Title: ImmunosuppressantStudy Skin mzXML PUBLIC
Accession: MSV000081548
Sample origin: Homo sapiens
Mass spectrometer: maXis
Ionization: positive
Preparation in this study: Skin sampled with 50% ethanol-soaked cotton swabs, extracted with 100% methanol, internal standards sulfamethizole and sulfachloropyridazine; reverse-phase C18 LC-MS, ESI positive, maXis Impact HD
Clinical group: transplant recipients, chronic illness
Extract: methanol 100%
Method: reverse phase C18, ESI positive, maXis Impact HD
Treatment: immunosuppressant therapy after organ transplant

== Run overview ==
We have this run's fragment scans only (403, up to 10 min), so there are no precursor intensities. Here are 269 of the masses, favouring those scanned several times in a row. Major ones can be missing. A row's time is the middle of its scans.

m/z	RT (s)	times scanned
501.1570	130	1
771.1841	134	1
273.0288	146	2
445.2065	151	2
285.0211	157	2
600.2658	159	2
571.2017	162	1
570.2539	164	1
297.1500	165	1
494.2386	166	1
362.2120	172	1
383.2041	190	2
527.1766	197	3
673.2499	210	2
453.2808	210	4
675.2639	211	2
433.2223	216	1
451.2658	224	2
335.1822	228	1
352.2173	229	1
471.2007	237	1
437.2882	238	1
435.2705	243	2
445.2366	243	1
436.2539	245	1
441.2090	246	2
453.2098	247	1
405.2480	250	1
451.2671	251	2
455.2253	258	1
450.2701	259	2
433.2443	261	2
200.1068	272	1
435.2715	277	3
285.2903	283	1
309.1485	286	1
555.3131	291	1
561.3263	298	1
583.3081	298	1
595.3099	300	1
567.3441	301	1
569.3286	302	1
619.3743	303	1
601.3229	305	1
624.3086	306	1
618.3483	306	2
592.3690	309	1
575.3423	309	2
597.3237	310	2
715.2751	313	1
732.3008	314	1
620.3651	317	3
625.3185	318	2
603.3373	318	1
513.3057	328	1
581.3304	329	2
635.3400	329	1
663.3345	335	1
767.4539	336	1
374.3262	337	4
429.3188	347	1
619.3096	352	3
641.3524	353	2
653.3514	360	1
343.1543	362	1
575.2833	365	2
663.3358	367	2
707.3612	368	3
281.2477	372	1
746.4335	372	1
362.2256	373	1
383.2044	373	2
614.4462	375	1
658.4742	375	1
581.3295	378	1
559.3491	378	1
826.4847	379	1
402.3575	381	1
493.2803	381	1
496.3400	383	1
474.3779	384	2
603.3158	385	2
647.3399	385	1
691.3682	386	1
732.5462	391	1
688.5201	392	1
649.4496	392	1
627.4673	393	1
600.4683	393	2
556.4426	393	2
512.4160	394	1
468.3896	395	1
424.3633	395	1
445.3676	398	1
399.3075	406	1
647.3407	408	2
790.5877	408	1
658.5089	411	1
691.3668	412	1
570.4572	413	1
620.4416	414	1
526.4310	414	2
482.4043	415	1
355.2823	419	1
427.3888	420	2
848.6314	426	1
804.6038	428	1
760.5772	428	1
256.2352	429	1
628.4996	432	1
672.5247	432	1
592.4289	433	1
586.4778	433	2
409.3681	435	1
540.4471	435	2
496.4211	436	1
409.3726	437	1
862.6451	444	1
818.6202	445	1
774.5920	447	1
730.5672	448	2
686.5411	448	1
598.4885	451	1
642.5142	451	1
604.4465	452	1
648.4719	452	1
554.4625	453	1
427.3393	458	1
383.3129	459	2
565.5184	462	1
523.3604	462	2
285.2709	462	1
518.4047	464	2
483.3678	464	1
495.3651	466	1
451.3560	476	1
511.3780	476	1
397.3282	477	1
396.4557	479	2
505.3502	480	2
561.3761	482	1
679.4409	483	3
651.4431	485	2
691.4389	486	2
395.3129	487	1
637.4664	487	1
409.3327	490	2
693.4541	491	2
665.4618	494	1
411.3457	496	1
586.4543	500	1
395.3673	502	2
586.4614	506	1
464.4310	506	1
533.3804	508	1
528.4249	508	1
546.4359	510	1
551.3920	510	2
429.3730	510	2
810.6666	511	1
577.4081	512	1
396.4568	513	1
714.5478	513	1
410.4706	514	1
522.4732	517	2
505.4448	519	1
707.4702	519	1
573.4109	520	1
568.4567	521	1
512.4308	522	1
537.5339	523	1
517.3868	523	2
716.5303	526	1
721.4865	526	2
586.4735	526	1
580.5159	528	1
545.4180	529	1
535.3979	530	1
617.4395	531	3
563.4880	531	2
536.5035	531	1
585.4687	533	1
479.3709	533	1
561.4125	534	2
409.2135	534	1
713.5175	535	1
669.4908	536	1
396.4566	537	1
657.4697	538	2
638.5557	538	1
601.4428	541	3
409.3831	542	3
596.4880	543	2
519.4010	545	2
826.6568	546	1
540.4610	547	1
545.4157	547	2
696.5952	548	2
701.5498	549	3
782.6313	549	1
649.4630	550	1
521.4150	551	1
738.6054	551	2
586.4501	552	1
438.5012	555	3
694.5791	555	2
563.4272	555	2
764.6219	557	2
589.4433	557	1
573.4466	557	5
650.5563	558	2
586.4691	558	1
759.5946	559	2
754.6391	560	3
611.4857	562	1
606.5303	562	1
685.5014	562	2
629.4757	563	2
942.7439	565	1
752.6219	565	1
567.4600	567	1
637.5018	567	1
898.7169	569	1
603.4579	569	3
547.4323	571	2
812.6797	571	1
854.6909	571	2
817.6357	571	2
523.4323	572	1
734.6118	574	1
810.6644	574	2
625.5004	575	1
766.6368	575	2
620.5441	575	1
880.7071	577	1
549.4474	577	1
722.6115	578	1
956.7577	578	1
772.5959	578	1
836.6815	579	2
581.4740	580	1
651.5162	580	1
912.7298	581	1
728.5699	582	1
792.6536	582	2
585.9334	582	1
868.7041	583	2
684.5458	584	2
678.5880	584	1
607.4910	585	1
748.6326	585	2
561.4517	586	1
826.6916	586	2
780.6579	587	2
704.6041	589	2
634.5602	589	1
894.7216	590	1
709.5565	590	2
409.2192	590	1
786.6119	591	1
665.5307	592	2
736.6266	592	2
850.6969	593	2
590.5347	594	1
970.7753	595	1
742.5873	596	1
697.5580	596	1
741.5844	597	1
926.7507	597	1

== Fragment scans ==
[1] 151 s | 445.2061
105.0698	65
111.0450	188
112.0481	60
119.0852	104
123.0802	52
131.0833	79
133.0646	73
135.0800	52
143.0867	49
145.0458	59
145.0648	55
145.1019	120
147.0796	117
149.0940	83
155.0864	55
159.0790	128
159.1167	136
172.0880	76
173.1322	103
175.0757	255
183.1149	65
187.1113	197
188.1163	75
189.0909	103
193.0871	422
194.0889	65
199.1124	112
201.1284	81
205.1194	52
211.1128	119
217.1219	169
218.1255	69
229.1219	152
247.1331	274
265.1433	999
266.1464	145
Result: C21H32O10, [M+H]+, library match (level 2). SMILES CC(C=CC1(O)C2(C)COC1(C)CC(OC1OC(CO)C(O)C(O)C1O)C2)=CC(=O)O Isomers are not excluded.
Peaks: 265.1433 C15H21O4+ loss of C6H12O6; 247.1331 C15H19O3+ loss of C6H14O7; 229.1219 C15H17O2+; 217.1219 C14H17O2+; 211.1128 C15H15O+; 201.1284 C14H17O+; 199.1124 C14H15O+; 193.0871 C11H13O3+; 189.0909 C12H13O2+; 187.1113 C13H15O+; 175.0757 C11H11O2+; 173.1322 C13H17+; 159.1167 C12H15+; 155.0864 C12H11+; 147.0796 C10H11O+; 145.1019 C11H13+; 145.0648 C10H9O+; 135.0800 C9H11O+; 133.0646 C9H9O+; 123.0802 C8H11O+; 119.0852 C9H11+; 111.0450 C6H7O2+; 105.0698 C8H9+

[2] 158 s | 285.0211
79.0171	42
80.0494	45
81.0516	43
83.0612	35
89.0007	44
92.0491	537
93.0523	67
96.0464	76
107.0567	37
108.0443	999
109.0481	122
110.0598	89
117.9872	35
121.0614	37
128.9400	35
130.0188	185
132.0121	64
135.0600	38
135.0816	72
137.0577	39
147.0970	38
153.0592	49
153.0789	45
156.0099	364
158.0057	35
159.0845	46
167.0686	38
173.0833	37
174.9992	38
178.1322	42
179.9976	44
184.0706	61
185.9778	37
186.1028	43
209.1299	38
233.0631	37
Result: Tentative: Sulfachloropyridazine (C10H9ClN4O2S, [M+H]+), Nc1ccc(S(=O)(=O)Nc2ccc(Cl)nn2)cc1, or a close isomer.
Peaks: 156.0099 C4H4N4OS+•; 110.0598 C6H8NO+ loss of C4H2ClN3OS; 108.0443 C6H6NO+ loss of C4H4ClN3OS; 92.0491 C6H6N+ loss of C4H4ClN3O2S; 80.0494 C5H6N+

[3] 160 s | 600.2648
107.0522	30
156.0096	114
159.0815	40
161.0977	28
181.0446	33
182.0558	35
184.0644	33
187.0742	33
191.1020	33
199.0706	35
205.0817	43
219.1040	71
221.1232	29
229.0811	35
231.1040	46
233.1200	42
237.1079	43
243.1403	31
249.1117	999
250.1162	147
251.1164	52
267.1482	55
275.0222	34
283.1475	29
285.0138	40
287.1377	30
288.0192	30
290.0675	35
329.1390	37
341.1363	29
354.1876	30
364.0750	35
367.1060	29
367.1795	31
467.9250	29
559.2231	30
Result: Likely Lyoniresinol 9'-glucoside, COc1cc(C2c3c(cc(OC)c(O)c3OC)CC(CO)C2COC2OC(CO)C(O)C(O)C2O)cc(OC)c1O or a close isomer (C28H38O13, [M+NH4]+).
Peaks: 249.1117 C14H17O4+

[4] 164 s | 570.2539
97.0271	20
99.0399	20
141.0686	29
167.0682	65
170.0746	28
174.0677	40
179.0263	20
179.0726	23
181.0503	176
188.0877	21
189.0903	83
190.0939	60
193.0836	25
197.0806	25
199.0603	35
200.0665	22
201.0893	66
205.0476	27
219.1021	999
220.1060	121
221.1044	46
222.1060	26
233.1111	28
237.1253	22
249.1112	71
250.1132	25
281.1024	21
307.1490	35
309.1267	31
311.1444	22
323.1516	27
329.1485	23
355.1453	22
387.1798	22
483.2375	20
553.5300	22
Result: Tentatively 5'-Methoxyisolariciresinol 3alpha-O-beta-glucopyranoside, COc1cc2c(cc1O)C(c1cc(OC)c(O)c(OC)c1)C(COC1OC(CO)C(O)C(O)C1O)C(CO)C2 or a related isomer (C27H36O12, [M+NH4]+).
Structure candidates for C27H36O12 [M+NH4]+, most likely first: 5'-Methoxyisolariciresinol 3alpha-O-beta-glucopyranoside, COc1cc2c(cc1O)C(c1cc(OC)c(O)c(OC)c1)C(COC1OC(CO)C(O)C(O)C1O)C(CO)C2 0.16; Lyoniside, COc1cc(C2c3c(cc(OC)c(O)c3OC)CC(CO)C2COC2OCC(O)C(O)C2O)cc(OC)c1O 0.13; none of these 0.71
Peaks: 249.1112 C14H17O4+; 219.1021 C13H15O3+; 189.0903 C12H13O2+; 181.0503 C9H9O4+

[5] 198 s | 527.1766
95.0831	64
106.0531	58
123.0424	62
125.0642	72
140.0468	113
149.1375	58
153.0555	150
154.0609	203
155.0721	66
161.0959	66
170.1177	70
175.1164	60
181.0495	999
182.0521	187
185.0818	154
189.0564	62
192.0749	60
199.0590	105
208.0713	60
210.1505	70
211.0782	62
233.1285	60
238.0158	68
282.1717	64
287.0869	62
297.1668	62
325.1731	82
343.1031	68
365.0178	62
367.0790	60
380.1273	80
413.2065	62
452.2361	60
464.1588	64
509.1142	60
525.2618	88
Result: C24H31O13+; most likely C24H30O13 as [M+H]+. No structure assigned.
Structure candidates for C24H30O13 [M+H]+, most likely first: COc1cc(C(=O)OCC2OC(Oc3cc(OC)c(OC)c(OC)c3)C(O)C(O)C2O)cc(OC)c1O 0.21; none of these 0.79
Peaks: 343.1031 C15H19O9+ loss of C9H12O4; 199.0590 C9H11O5+; 185.0818 C9H13O4+; 181.0495 C9H9O4+; 161.0959 C11H13O+; 153.0555 C8H9O3+; 140.0468 C7H8O3+•

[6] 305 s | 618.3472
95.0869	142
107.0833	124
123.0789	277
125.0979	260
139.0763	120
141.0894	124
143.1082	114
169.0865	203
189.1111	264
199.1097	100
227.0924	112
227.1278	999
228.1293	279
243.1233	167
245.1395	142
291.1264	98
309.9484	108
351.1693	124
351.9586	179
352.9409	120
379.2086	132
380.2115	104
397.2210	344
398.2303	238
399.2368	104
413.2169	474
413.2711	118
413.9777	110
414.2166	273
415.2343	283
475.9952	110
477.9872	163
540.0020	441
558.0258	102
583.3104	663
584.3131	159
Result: C30H52NO12+; most likely C30H48O12 as [M+NH4]+. No structure assigned.
Peaks: 583.3104 C30H47O11+ loss of H2O + NH3; 415.2343 C21H35O8+; 413.2169 C21H33O8+; 399.2368 C21H35O7+; 398.2303 C21H34O7+•; 397.2210 C21H33O7+; 351.1693 C18H25NO6+•; 245.1395 C12H21O5+; 243.1233 C12H19O5+; 227.1278 C12H19O4+; 227.0924 C11H15O5+; 189.1111 C9H17O4+; 169.0865 C9H13O3+; 139.0763 C8H11O2+

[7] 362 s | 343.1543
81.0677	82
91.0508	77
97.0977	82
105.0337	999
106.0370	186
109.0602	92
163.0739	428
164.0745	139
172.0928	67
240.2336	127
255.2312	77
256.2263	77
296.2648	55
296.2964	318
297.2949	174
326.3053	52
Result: Likely Di(propylene glycol) dibenzoate, CC(COCC(C)OC(=O)c1ccccc1)OC(=O)c1ccccc1 (C20H22O5, [M+H]+).

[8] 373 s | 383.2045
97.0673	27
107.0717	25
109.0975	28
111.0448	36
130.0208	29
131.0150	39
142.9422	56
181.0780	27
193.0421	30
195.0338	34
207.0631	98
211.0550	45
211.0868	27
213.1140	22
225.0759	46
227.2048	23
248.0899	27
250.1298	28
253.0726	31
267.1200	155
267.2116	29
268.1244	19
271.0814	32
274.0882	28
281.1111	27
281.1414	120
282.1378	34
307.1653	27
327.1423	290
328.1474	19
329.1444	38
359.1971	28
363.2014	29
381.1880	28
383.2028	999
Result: Tentatively Tributyl citrate, CCCCOC(=O)CC(O)(CC(=O)OCCCC)C(=O)OCCCC (C18H32O7, [M+Na]+).

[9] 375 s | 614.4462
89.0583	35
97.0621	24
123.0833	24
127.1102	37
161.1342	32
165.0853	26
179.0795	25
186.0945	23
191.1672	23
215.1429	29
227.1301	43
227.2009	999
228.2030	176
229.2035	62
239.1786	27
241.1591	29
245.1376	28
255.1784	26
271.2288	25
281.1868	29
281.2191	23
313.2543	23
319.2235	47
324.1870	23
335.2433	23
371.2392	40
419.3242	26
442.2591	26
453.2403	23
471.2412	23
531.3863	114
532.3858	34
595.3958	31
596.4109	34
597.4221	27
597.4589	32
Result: Tentatively CCCCCCCCCCCC(=O)OCCOCCOCCOCCOCCOCCOCCOCCOCCO or a related isomer (C30H60O11, [M+NH4]+).
Peaks: 531.3863 C29H55O8+; 227.2009 C14H27O2+

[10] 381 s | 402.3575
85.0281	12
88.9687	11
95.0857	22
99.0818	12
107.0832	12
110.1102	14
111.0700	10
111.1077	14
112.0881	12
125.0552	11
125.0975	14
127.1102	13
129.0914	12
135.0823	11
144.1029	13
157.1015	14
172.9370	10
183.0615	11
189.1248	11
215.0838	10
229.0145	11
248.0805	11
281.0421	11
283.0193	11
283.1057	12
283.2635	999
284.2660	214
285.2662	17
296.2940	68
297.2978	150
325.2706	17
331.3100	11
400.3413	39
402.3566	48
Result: Tentatively 2-hexadecanoyloxyethyl-bis(2-hydroxyethyl)-methylazanium, CCCCCCCCCCCCCCCC(=O)OCC[N+](C)(CCO)CCO or a related isomer (C23H48NO4, [M]+).
Peaks: 402.3566 C23H48NO4+ precursor; 296.2940 C19H38NO+ loss of C4H10O3; 283.2635 C18H35O2+ loss of C5H13NO2

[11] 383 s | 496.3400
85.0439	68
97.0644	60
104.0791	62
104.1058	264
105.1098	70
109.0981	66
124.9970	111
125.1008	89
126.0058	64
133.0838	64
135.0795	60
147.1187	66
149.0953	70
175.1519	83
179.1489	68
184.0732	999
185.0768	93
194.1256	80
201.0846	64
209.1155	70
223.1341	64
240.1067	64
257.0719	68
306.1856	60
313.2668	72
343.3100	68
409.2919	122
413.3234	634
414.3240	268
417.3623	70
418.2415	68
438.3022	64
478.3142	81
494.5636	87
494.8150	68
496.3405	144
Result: Level 3: LPC 16:0 | C24H50NO7P | [M+H]+.
Peaks: 496.3405 C24H51NO7P+ precursor; 223.1341 C13H19O3+; 184.0732 C5H15NO4P+; 149.0953 C10H13O+; 135.0795 C9H11O+; 97.0644 C6H9O+

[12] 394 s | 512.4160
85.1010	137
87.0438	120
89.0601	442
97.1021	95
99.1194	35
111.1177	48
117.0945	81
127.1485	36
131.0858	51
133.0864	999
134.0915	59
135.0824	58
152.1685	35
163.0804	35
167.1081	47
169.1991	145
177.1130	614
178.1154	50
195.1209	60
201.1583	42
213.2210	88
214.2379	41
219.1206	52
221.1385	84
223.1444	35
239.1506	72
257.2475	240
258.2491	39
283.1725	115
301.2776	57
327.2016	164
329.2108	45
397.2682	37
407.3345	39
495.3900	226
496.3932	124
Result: Tentatively Dodecylheptaglycol, CCCCCCCCCCCCOCCOCCOCCOCCOCCOCCOCCO or a related isomer (C26H54O8, [M+NH4]+).
Peaks: 495.3900 C26H55O8+ loss of NH3; 327.2016 C14H31O8+ loss of C12H27N; 257.2475 C16H33O2+; 221.1385 C10H21O5+; 213.2210 C14H29O+; 177.1130 C8H17O4+; 133.0864 C6H13O3+; 131.0858 C10H11+; 111.1177 C8H15+; 97.1021 C7H13+; 89.0601 C4H9O2+; 87.0438 C4H7O2+; 85.1010 C6H13+

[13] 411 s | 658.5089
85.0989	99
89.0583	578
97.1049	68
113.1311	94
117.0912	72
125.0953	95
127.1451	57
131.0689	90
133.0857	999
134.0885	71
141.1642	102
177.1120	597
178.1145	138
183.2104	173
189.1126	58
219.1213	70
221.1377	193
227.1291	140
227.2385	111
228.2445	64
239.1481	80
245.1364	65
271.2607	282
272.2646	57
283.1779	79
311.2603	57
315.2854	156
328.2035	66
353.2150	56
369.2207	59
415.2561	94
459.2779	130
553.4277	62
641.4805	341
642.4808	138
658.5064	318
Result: Tentatively C13-Alcohol-10-ethoxylate, CCCCCCCCCCCCCOCCOCCOCCOCCOCCOCCOCCOCCOCCOCCO or a related isomer (C33H68O11, [M+NH4]+).
Structure candidates for C33H68O11 [M+NH4]+, most likely first: C13-Alcohol-10-ethoxylate, CCCCCCCCCCCCCOCCOCCOCCOCCOCCOCCOCCOCCOCCOCCO 0.40; CC(C)CCCCCCCCCCOCCOCCOCCOCCOCCOCCOCCOCCOCCOCCO 0.07; none of these 0.53
Peaks: 658.5064 C33H72NO11+ precursor; 642.4808 C32H68NO11+ loss of CH4; 641.4805 C33H69O11+ loss of NH3; 553.4277 C29H61O9+ loss of C4H11NO2; 459.2779 C20H43O11+ loss of C13H29N; 415.2561 C18H39O10+; 353.2150 C16H33O8+; 239.1481 C10H23O6+; 227.2385 C15H31O+; 227.1291 C12H19O4+; 221.1377 C10H21O5+; 189.1126 C9H17O4+; 183.2104 C13H27+; 177.1120 C8H17O4+; 141.1642 C10H21+; 133.0857 C6H13O3+; 125.0953 C8H13O+; 117.0912 C6H13O2+

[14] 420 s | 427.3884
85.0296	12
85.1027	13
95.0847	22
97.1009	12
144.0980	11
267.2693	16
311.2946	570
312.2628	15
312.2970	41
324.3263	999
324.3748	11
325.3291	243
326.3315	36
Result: Tentatively carboxymethyl-dimethyl-[3-(octadecanoylamino)propyl]azanium, CCCCCCCCCCCCCCCCCC(=O)NCCC[N+](C)(C)CC(=O)[O-] or a related isomer (C25H50N2O3, [M+H]+).
Peaks: 324.3263 C21H42NO+ loss of C4H9NO2; 311.2946 C20H39O2+ loss of C5H12N2O

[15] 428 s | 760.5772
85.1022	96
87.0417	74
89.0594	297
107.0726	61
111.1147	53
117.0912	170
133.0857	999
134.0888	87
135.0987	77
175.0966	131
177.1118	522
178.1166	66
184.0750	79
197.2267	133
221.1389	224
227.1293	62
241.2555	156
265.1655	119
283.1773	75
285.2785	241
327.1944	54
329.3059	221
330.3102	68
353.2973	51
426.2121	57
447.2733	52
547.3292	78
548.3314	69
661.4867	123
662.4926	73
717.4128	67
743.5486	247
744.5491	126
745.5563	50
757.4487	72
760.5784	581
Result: Tentatively CCCCCCCCCCCCCCOCCOCCOCCOCCOCCOCCOCCOCCOCCOCCOCCOCCO or a related isomer (C38H78O13, [M+NH4]+).
Structure candidates for C38H78O13 [M+NH4]+, most likely first: CCCCCCCCCCCCCCOCCOCCOCCOCCOCCOCCOCCOCCOCCOCCOCCOCCO 0.38; none of these 0.62
Peaks: 760.5784 C38H82NO13+ precursor; 744.5491 C37H78NO13+ loss of CH4; 743.5486 C38H79O13+ loss of NH3; 661.4867 C36H69O10+; 548.3314 C23H50NO13+; 547.3292 C24H51O13+; 329.3059 C20H41O3+; 327.1944 C21H27O3+; 285.2785 C18H37O2+; 265.1655 C12H25O6+; 227.1293 C12H19O4+; 221.1389 C10H21O5+; 197.2267 C14H29+; 184.0750 C12H10NO+; 177.1118 C8H17O4+; 175.0966 C8H15O4+; 133.0857 C6H13O3+; 117.0912 C6H13O2+; 89.0594 C4H9O2+; 85.1022 C6H13+

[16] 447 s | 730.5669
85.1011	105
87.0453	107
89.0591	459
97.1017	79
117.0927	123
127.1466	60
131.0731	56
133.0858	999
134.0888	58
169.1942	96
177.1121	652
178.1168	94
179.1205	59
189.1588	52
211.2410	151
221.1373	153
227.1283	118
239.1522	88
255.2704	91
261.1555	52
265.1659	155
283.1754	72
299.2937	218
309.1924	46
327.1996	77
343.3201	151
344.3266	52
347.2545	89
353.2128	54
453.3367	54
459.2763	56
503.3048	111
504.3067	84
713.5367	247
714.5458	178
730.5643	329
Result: C37H80NO12+; most likely C37H76O12 as [M+NH4]+. No structure assigned.
Structure candidates for C37H76O12 [M+NH4]+, most likely first: CCCCCCCCCCCCCCCOCCOCCOCCOCCOCCOCCOCCOCCOCCOCCOCCO 0.44; none of these 0.56
Peaks: 730.5643 C37H80NO12+ precursor; 713.5367 C37H77O12+ loss of NH3; 503.3048 C22H47O12+; 353.2128 C23H29O3+; 343.3201 C21H43O3+; 327.1996 C14H31O8+; 309.1924 C14H29O7+; 299.2937 C19H39O2+; 283.1754 C12H27O7+; 265.1659 C12H25O6+; 227.1283 C12H19O4+; 221.1373 C10H21O5+; 211.2410 C15H31+; 177.1121 C8H17O4+; 169.1942 C12H25+; 133.0858 C6H13O3+; 97.1017 C7H13+; 89.0591 C4H9O2+; 85.1011 C6H13+

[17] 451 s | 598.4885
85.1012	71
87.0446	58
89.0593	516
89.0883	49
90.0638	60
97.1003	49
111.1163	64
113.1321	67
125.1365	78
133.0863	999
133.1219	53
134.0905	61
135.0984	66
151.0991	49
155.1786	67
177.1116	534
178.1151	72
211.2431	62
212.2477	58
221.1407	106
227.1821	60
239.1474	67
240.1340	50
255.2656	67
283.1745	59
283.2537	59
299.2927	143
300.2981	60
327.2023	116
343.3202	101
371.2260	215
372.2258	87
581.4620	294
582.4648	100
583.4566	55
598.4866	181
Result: Tentatively CCCCCCCCCCCCCCCOCCOCCOCCOCCOCCOCCOCCOCCO or a related isomer (C31H64O9, [M+NH4]+).
Structure candidates for C31H64O9 [M+NH4]+, most likely first: CCCCCCCCCCCCCCCOCCOCCOCCOCCOCCOCCOCCOCCO 0.41; none of these 0.59
Peaks: 598.4866 C31H68NO9+ precursor; 581.4620 C31H65O9+ loss of NH3; 371.2260 C16H35O9+; 327.2023 C14H31O8+; 299.2927 C19H39O2+; 283.1745 C12H27O7+; 211.2431 C15H31+; 155.1786 C11H23+; 133.1219 C7H17O2+; 113.1321 C8H17+; 111.1163 C8H15+; 97.1003 C7H13+; 87.0446 C4H7O2+; 85.1012 C6H13+

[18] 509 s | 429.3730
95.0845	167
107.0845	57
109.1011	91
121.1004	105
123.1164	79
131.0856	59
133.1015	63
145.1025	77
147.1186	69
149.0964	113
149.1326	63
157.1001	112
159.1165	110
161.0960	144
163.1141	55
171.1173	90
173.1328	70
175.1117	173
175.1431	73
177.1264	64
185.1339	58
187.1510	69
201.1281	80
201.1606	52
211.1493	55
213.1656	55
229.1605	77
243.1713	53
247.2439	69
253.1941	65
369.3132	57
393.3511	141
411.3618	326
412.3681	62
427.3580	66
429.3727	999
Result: Tentatively CCC(CCC(C)C1CCC2C3C(=O)C=C4CC(O)CCC4(C)C3CCC12C)C(C)C or a related isomer (C29H48O2, [M+H]+). Likely class: Steroids and steroid derivatives.
Structure candidates for C29H48O2 [M+H]+, most likely first: CCC(CCC(C)C1CCC2C3C(=O)C=C4CC(O)CCC4(C)C3CCC12C)C(C)C 0.42; CCC(CCC(C)C1CCC2C3C(C=O)=C4CC(O)CCC4(C)C3CCC12C)C(C)C 0.10; Stigmastane-3,6-dione, CCC(CCC(C)C1CCC2C3CC(=O)C4CC(=O)CCC4(C)C3CCC12C)C(C)C 0.05; none of these 0.43
Peaks: 429.3727 C29H49O2+ precursor; 411.3618 C29H47O+ loss of H2O; 393.3511 C29H45+ loss of 2 H2O; 369.3132 C26H41O+ loss of C3H8O; 211.1493 C16H19+; 201.1281 C14H17O+; 177.1264 C12H17O+; 175.1117 C12H15O+; 173.1328 C13H17+; 171.1173 C13H15+; 161.0960 C11H13O+; 159.1165 C12H15+; 149.1326 C11H17+; 149.0964 C10H13O+; 133.1015 C10H13+; 131.0856 C10H11+; 123.1164 C9H15+; 121.1004 C9H13+; 109.1011 C8H13+; 95.0845 C7H11+

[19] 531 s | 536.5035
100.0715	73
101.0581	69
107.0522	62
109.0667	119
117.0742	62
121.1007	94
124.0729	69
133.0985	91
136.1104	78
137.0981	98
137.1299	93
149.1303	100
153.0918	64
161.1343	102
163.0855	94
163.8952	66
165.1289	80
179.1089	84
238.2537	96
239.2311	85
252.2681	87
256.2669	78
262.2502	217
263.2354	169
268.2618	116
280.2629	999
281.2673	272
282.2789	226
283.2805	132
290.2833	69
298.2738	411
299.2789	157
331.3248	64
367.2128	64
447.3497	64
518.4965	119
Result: A weak lead: Cer 34:2;O2, C34H65NO3, [M+H]+.
Peaks: 518.4965 C34H64NO2+ loss of H2O; 298.2738 C18H36NO2+; 290.2833 C20H36N+; 282.2789 C18H36NO+; 280.2629 C18H34NO+; 263.2354 C18H31O+; 252.2681 C17H34N+; 238.2537 C16H32N+; 153.0918 C9H13O2+; 121.1007 C9H13+

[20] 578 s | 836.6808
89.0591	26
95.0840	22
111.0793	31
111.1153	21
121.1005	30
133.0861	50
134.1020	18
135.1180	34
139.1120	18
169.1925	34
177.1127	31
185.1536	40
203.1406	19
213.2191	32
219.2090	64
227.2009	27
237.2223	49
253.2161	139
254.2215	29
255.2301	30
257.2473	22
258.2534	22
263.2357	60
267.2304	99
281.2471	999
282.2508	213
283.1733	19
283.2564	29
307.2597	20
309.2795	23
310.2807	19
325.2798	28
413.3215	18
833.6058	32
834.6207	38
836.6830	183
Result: C46H94NO11+; most likely C46H90O11 as [M+NH4]+. No structure assigned.
Structure candidates for C46H90O11 [M+NH4]+, most likely first: CCCCCCC=CCCCCCCCC(=O)OCCOCCOCCOCCOCCOCCOCCOCCOCCOCCCCCCCCCCCC (in silico) 0.18; none of these 0.82
Peaks: 836.6830 C46H94NO11+ precursor; 281.2471 C18H33O2+; 267.2304 C17H31O2+; 263.2357 C18H31O+; 253.2161 C16H29O2+; 237.2223 C16H29O+

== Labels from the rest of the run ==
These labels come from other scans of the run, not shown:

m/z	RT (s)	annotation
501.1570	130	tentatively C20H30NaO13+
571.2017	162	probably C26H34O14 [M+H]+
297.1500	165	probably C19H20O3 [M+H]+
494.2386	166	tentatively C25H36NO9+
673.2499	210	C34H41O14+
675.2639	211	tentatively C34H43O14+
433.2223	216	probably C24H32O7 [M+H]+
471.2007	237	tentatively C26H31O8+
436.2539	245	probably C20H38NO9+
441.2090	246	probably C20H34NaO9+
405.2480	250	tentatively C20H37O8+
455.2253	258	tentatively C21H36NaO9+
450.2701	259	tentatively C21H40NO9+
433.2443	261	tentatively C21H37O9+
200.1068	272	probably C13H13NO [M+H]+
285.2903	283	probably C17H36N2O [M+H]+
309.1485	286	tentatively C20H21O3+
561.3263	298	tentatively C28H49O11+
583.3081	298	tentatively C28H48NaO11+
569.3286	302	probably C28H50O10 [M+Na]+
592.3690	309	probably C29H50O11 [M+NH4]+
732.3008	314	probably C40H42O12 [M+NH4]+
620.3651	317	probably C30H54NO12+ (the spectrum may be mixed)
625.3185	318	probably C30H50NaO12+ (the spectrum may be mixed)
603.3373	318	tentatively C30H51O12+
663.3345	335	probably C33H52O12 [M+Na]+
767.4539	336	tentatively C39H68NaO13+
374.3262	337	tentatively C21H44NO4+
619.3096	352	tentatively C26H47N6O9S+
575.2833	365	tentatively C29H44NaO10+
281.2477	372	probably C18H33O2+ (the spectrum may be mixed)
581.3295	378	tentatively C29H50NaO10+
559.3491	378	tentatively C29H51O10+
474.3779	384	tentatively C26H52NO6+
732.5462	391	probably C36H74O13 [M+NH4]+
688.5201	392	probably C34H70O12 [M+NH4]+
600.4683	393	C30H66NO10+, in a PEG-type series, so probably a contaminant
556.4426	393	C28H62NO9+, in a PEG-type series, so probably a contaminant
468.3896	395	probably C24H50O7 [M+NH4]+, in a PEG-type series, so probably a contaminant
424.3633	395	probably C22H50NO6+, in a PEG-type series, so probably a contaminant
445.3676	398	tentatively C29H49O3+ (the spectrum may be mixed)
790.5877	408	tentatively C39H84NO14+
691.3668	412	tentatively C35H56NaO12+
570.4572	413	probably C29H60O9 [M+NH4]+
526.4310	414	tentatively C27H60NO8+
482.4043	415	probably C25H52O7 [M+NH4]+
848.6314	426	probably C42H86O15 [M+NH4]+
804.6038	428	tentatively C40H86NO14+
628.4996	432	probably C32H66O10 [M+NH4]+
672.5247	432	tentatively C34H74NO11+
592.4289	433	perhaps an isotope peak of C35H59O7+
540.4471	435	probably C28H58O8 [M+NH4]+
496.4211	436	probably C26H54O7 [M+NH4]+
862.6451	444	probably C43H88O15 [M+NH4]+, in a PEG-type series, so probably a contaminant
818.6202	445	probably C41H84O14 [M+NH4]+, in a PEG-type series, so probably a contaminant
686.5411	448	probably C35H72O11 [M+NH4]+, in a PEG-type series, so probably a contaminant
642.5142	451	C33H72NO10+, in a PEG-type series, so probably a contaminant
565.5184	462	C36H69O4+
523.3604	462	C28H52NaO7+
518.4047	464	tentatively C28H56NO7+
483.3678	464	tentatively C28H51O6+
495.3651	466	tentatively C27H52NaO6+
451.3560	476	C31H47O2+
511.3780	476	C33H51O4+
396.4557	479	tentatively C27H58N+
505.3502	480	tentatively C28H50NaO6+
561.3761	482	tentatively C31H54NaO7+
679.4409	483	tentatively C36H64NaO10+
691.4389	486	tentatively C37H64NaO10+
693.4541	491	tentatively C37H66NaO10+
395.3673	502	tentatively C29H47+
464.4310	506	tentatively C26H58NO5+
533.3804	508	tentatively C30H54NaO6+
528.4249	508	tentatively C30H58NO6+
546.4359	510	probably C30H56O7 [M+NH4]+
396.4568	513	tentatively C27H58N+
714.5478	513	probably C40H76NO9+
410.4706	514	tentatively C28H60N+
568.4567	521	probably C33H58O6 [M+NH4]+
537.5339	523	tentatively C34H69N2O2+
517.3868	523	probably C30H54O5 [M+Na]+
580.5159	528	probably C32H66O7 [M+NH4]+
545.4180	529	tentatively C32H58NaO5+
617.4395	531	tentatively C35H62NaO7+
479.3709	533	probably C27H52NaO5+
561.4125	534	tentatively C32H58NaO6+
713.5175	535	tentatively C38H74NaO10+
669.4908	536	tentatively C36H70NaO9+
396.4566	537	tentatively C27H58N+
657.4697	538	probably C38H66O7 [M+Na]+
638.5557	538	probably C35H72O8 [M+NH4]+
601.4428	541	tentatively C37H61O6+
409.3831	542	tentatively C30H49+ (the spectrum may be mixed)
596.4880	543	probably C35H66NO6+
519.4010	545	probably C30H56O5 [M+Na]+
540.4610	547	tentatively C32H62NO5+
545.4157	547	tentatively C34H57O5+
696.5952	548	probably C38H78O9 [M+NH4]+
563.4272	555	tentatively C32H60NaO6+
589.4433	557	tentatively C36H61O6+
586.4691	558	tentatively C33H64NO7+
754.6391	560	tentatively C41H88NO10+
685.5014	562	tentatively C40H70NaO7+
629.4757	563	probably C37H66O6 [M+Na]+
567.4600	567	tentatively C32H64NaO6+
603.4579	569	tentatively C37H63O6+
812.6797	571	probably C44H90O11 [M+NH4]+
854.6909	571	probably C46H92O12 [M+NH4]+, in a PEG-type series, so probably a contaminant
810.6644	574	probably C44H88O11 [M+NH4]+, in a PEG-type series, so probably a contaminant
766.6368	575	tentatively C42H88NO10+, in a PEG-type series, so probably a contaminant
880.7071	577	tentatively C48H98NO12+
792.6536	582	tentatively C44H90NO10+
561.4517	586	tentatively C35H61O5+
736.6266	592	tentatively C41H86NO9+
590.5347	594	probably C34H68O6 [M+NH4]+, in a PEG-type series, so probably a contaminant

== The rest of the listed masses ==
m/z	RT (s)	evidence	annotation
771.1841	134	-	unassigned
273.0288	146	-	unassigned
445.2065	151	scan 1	putatively CC(C=CC1(O)C2(C)COC1(C)CC(OC1OC(CO)C(O)C(O)C1O)C2)=CC(=O)O or an isomer, C21H32O10 [M+H]+
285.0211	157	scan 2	tentatively Sulfachloropyridazine or an isomer, C10H9ClN4O2S [M+H]+, often an added standard
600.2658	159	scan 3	likely Lyoniresinol 9'-glucoside or an isomer, C28H38O13 [M+NH4]+
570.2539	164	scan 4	tentatively 5'-Methoxyisolariciresinol 3alpha-O-beta-glucopyranoside or an isomer, C27H36O12 [M+NH4]+
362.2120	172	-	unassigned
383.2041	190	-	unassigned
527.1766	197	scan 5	probably C24H30O13 [M+H]+
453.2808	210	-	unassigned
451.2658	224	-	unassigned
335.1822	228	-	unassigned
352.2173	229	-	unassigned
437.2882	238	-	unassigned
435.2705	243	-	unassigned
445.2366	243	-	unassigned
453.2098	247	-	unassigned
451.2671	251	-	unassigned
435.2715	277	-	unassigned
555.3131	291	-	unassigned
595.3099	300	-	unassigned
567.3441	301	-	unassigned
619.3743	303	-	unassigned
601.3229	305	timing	probably [M+H]+ of the molecule that gives 618.3483 (C30H48O12)
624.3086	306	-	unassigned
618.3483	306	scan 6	probably C30H48O12 [M+NH4]+
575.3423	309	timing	probably [M+H]+ of the molecule that gives 592.3690 (C29H50O11)
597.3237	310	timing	probably [M+Na]+ of the molecule that gives 592.3690 (C29H50O11)
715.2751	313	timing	probably [M+H]+ of the molecule that gives 732.3008 (C40H42O12)
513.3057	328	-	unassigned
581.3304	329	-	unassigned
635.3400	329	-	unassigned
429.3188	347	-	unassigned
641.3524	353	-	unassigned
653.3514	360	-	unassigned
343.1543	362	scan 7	likely Di(propylene glycol) dibenzoate, C20H22O5 [M+H]+, usually a lab contaminant
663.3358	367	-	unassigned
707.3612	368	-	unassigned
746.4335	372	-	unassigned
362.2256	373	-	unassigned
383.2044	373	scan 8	tentatively Tributyl citrate, C18H32O7 [M+Na]+, usually a lab contaminant
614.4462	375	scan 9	tentatively CCCCCCCCCCCC(=O)OCCOCCOCCOCCOCCOCCOCCOCCOCCO or an isomer, C30H60O11 [M+NH4]+, usually a lab contaminant
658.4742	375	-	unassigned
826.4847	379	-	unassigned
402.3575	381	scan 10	tentatively 2-hexadecanoyloxyethyl-bis(2-hydroxyethyl)-methylazanium or an isomer, C23H48NO4 [M]+, usually a lab contaminant
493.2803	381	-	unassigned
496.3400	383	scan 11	LPC 16:0, C24H50NO7P [M+H]+
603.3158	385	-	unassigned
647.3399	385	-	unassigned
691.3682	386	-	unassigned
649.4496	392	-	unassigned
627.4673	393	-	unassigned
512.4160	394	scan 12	tentatively Dodecylheptaglycol or an isomer, C26H54O8 [M+NH4]+, usually a lab contaminant
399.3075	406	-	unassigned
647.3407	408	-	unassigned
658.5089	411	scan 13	tentatively C13-Alcohol-10-ethoxylate or an isomer, C33H68O11 [M+NH4]+, usually a lab contaminant
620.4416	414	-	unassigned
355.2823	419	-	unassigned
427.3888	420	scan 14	tentatively carboxymethyl-dimethyl-[3-(octadecanoylamino)propyl]azanium or an isomer, C25H50N2O3 [M+H]+, usually a lab contaminant
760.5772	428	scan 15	tentatively CCCCCCCCCCCCCCOCCOCCOCCOCCOCCOCCOCCOCCOCCOCCOCCOCCO or an isomer, C38H78O13 [M+NH4]+, usually a lab contaminant
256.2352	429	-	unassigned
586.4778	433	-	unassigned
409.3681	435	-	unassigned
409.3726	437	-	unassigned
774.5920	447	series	probably an ethoxylated polymer, in a series with steps of C2H4O
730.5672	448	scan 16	probably C37H76O12 [M+NH4]+, in a PEG-type series, so probably a contaminant
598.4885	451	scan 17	tentatively CCCCCCCCCCCCCCCOCCOCCOCCOCCOCCOCCOCCOCCO or an isomer, C31H64O9 [M+NH4]+, usually a lab contaminant
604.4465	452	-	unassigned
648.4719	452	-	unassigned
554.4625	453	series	probably an ethoxylated polymer, in a series with steps of C2H4O
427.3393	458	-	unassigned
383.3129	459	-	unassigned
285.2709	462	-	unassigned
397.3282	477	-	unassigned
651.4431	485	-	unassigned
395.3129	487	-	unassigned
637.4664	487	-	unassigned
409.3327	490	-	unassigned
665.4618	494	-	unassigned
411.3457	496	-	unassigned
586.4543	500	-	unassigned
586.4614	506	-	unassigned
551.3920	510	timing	probably [M+Na]+ of the molecule that gives 546.4359 (C30H56O7)
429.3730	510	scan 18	tentatively CCC(CCC(C)C1CCC2C3C(=O)C=C4CC(O)CCC4(C)C3CCC12C)C(C)C or an isomer, C29H48O2 [M+H]+
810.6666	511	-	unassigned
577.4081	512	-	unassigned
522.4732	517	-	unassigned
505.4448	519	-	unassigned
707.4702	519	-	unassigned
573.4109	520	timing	probably [M+Na]+ of the molecule that gives 568.4567 (C33H58O6)
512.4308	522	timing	probably [M+NH4]+ of the molecule that gives 517.3868 (C30H54O5)
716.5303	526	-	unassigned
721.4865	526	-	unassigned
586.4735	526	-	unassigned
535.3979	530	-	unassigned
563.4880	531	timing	probably [M+H]+ of the molecule that gives 580.5159 (C32H66O7)
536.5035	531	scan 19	tentatively Cer 34:2;O2, C34H65NO3 [M+H]+
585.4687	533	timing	probably [M+Na]+ of the molecule that gives 580.5159 (C32H66O7)
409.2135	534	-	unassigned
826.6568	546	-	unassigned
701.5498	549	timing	probably [M+Na]+ of the molecule that gives 696.5952 (C38H78O9)
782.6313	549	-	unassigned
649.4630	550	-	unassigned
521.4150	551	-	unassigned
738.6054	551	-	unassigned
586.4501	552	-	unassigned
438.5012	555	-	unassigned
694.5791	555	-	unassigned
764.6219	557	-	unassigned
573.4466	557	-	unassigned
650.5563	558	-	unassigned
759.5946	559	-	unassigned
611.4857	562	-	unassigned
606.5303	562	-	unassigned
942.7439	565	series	probably an ethoxylated polymer, in a series with steps of C2H4O
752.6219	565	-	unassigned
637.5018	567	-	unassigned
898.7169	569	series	probably an ethoxylated polymer, in a series with steps of C2H4O
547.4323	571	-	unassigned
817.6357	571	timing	probably [M+Na]+ of the molecule that gives 812.6797 (C44H90O11)
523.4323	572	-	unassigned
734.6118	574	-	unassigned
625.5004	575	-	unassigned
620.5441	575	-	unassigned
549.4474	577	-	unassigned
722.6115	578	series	probably an ethoxylated polymer, in a series with steps of C2H4O
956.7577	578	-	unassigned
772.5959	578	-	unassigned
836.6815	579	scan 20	probably C46H90O11 [M+NH4]+
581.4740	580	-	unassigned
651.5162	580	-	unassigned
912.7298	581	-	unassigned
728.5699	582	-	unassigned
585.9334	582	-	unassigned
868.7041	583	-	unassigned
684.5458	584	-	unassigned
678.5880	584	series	probably an ethoxylated polymer, in a series with steps of C2H4O
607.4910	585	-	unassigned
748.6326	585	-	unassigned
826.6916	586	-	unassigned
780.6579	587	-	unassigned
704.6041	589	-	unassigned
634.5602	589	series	probably an ethoxylated polymer, in a series with steps of C2H4O
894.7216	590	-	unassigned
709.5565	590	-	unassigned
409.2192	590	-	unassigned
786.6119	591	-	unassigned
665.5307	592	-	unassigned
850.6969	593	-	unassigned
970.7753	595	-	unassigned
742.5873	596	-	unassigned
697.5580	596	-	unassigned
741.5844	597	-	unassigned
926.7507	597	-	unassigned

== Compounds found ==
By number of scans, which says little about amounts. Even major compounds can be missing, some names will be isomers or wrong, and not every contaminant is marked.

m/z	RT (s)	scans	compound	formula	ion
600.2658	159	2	likely Lyoniresinol 9'-glucoside or an isomer	C28H38O13	[M+NH4]+
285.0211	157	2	tentatively Sulfachloropyridazine or an isomer, often an added standard	C10H9ClN4O2S	[M+H]+
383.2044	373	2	tentatively Tributyl citrate, usually a lab contaminant	C18H32O7	[M+Na]+
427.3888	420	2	tentatively carboxymethyl-dimethyl-[3-(octadecanoylamino)propyl]azanium or an isomer, usually a lab contaminant	C25H50N2O3	[M+H]+
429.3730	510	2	tentatively CCC(CCC(C)C1CCC2C3C(=O)C=C4CC(O)CCC4(C)C3CCC12C)C(C)C or an isomer	C29H48O2	[M+H]+
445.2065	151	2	putatively CC(C=CC1(O)C2(C)COC1(C)CC(OC1OC(CO)C(O)C(O)C1O)C2)=CC(=O)O or an isomer	C21H32O10	[M+H]+
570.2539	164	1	tentatively 5'-Methoxyisolariciresinol 3alpha-O-beta-glucopyranoside or an isomer	C27H36O12	[M+NH4]+
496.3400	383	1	LPC 16:0	C24H50NO7P	[M+H]+
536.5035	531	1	tentatively Cer 34:2;O2	C34H65NO3	[M+H]+
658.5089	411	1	tentatively C13-Alcohol-10-ethoxylate or an isomer, usually a lab contaminant	C33H68O11	[M+NH4]+
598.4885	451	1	tentatively CCCCCCCCCCCCCCCOCCOCCOCCOCCOCCOCCOCCOCCO or an isomer, usually a lab contaminant	C31H64O9	[M+NH4]+
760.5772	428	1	tentatively CCCCCCCCCCCCCCOCCOCCOCCOCCOCCOCCOCCOCCOCCOCCOCCOCCO or an isomer, usually a lab contaminant	C38H78O13	[M+NH4]+
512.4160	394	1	tentatively Dodecylheptaglycol or an isomer, usually a lab contaminant	C26H54O8	[M+NH4]+
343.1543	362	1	likely Di(propylene glycol) dibenzoate, usually a lab contaminant	C20H22O5	[M+H]+
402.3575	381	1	tentatively 2-hexadecanoyloxyethyl-bis(2-hydroxyethyl)-methylazanium or an isomer, usually a lab contaminant	C23H48NO4	[M]+
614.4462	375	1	tentatively CCCCCCCCCCCC(=O)OCCOCCOCCOCCOCCOCCOCCOCCOCCO or an isomer, usually a lab contaminant	C30H60O11	[M+NH4]+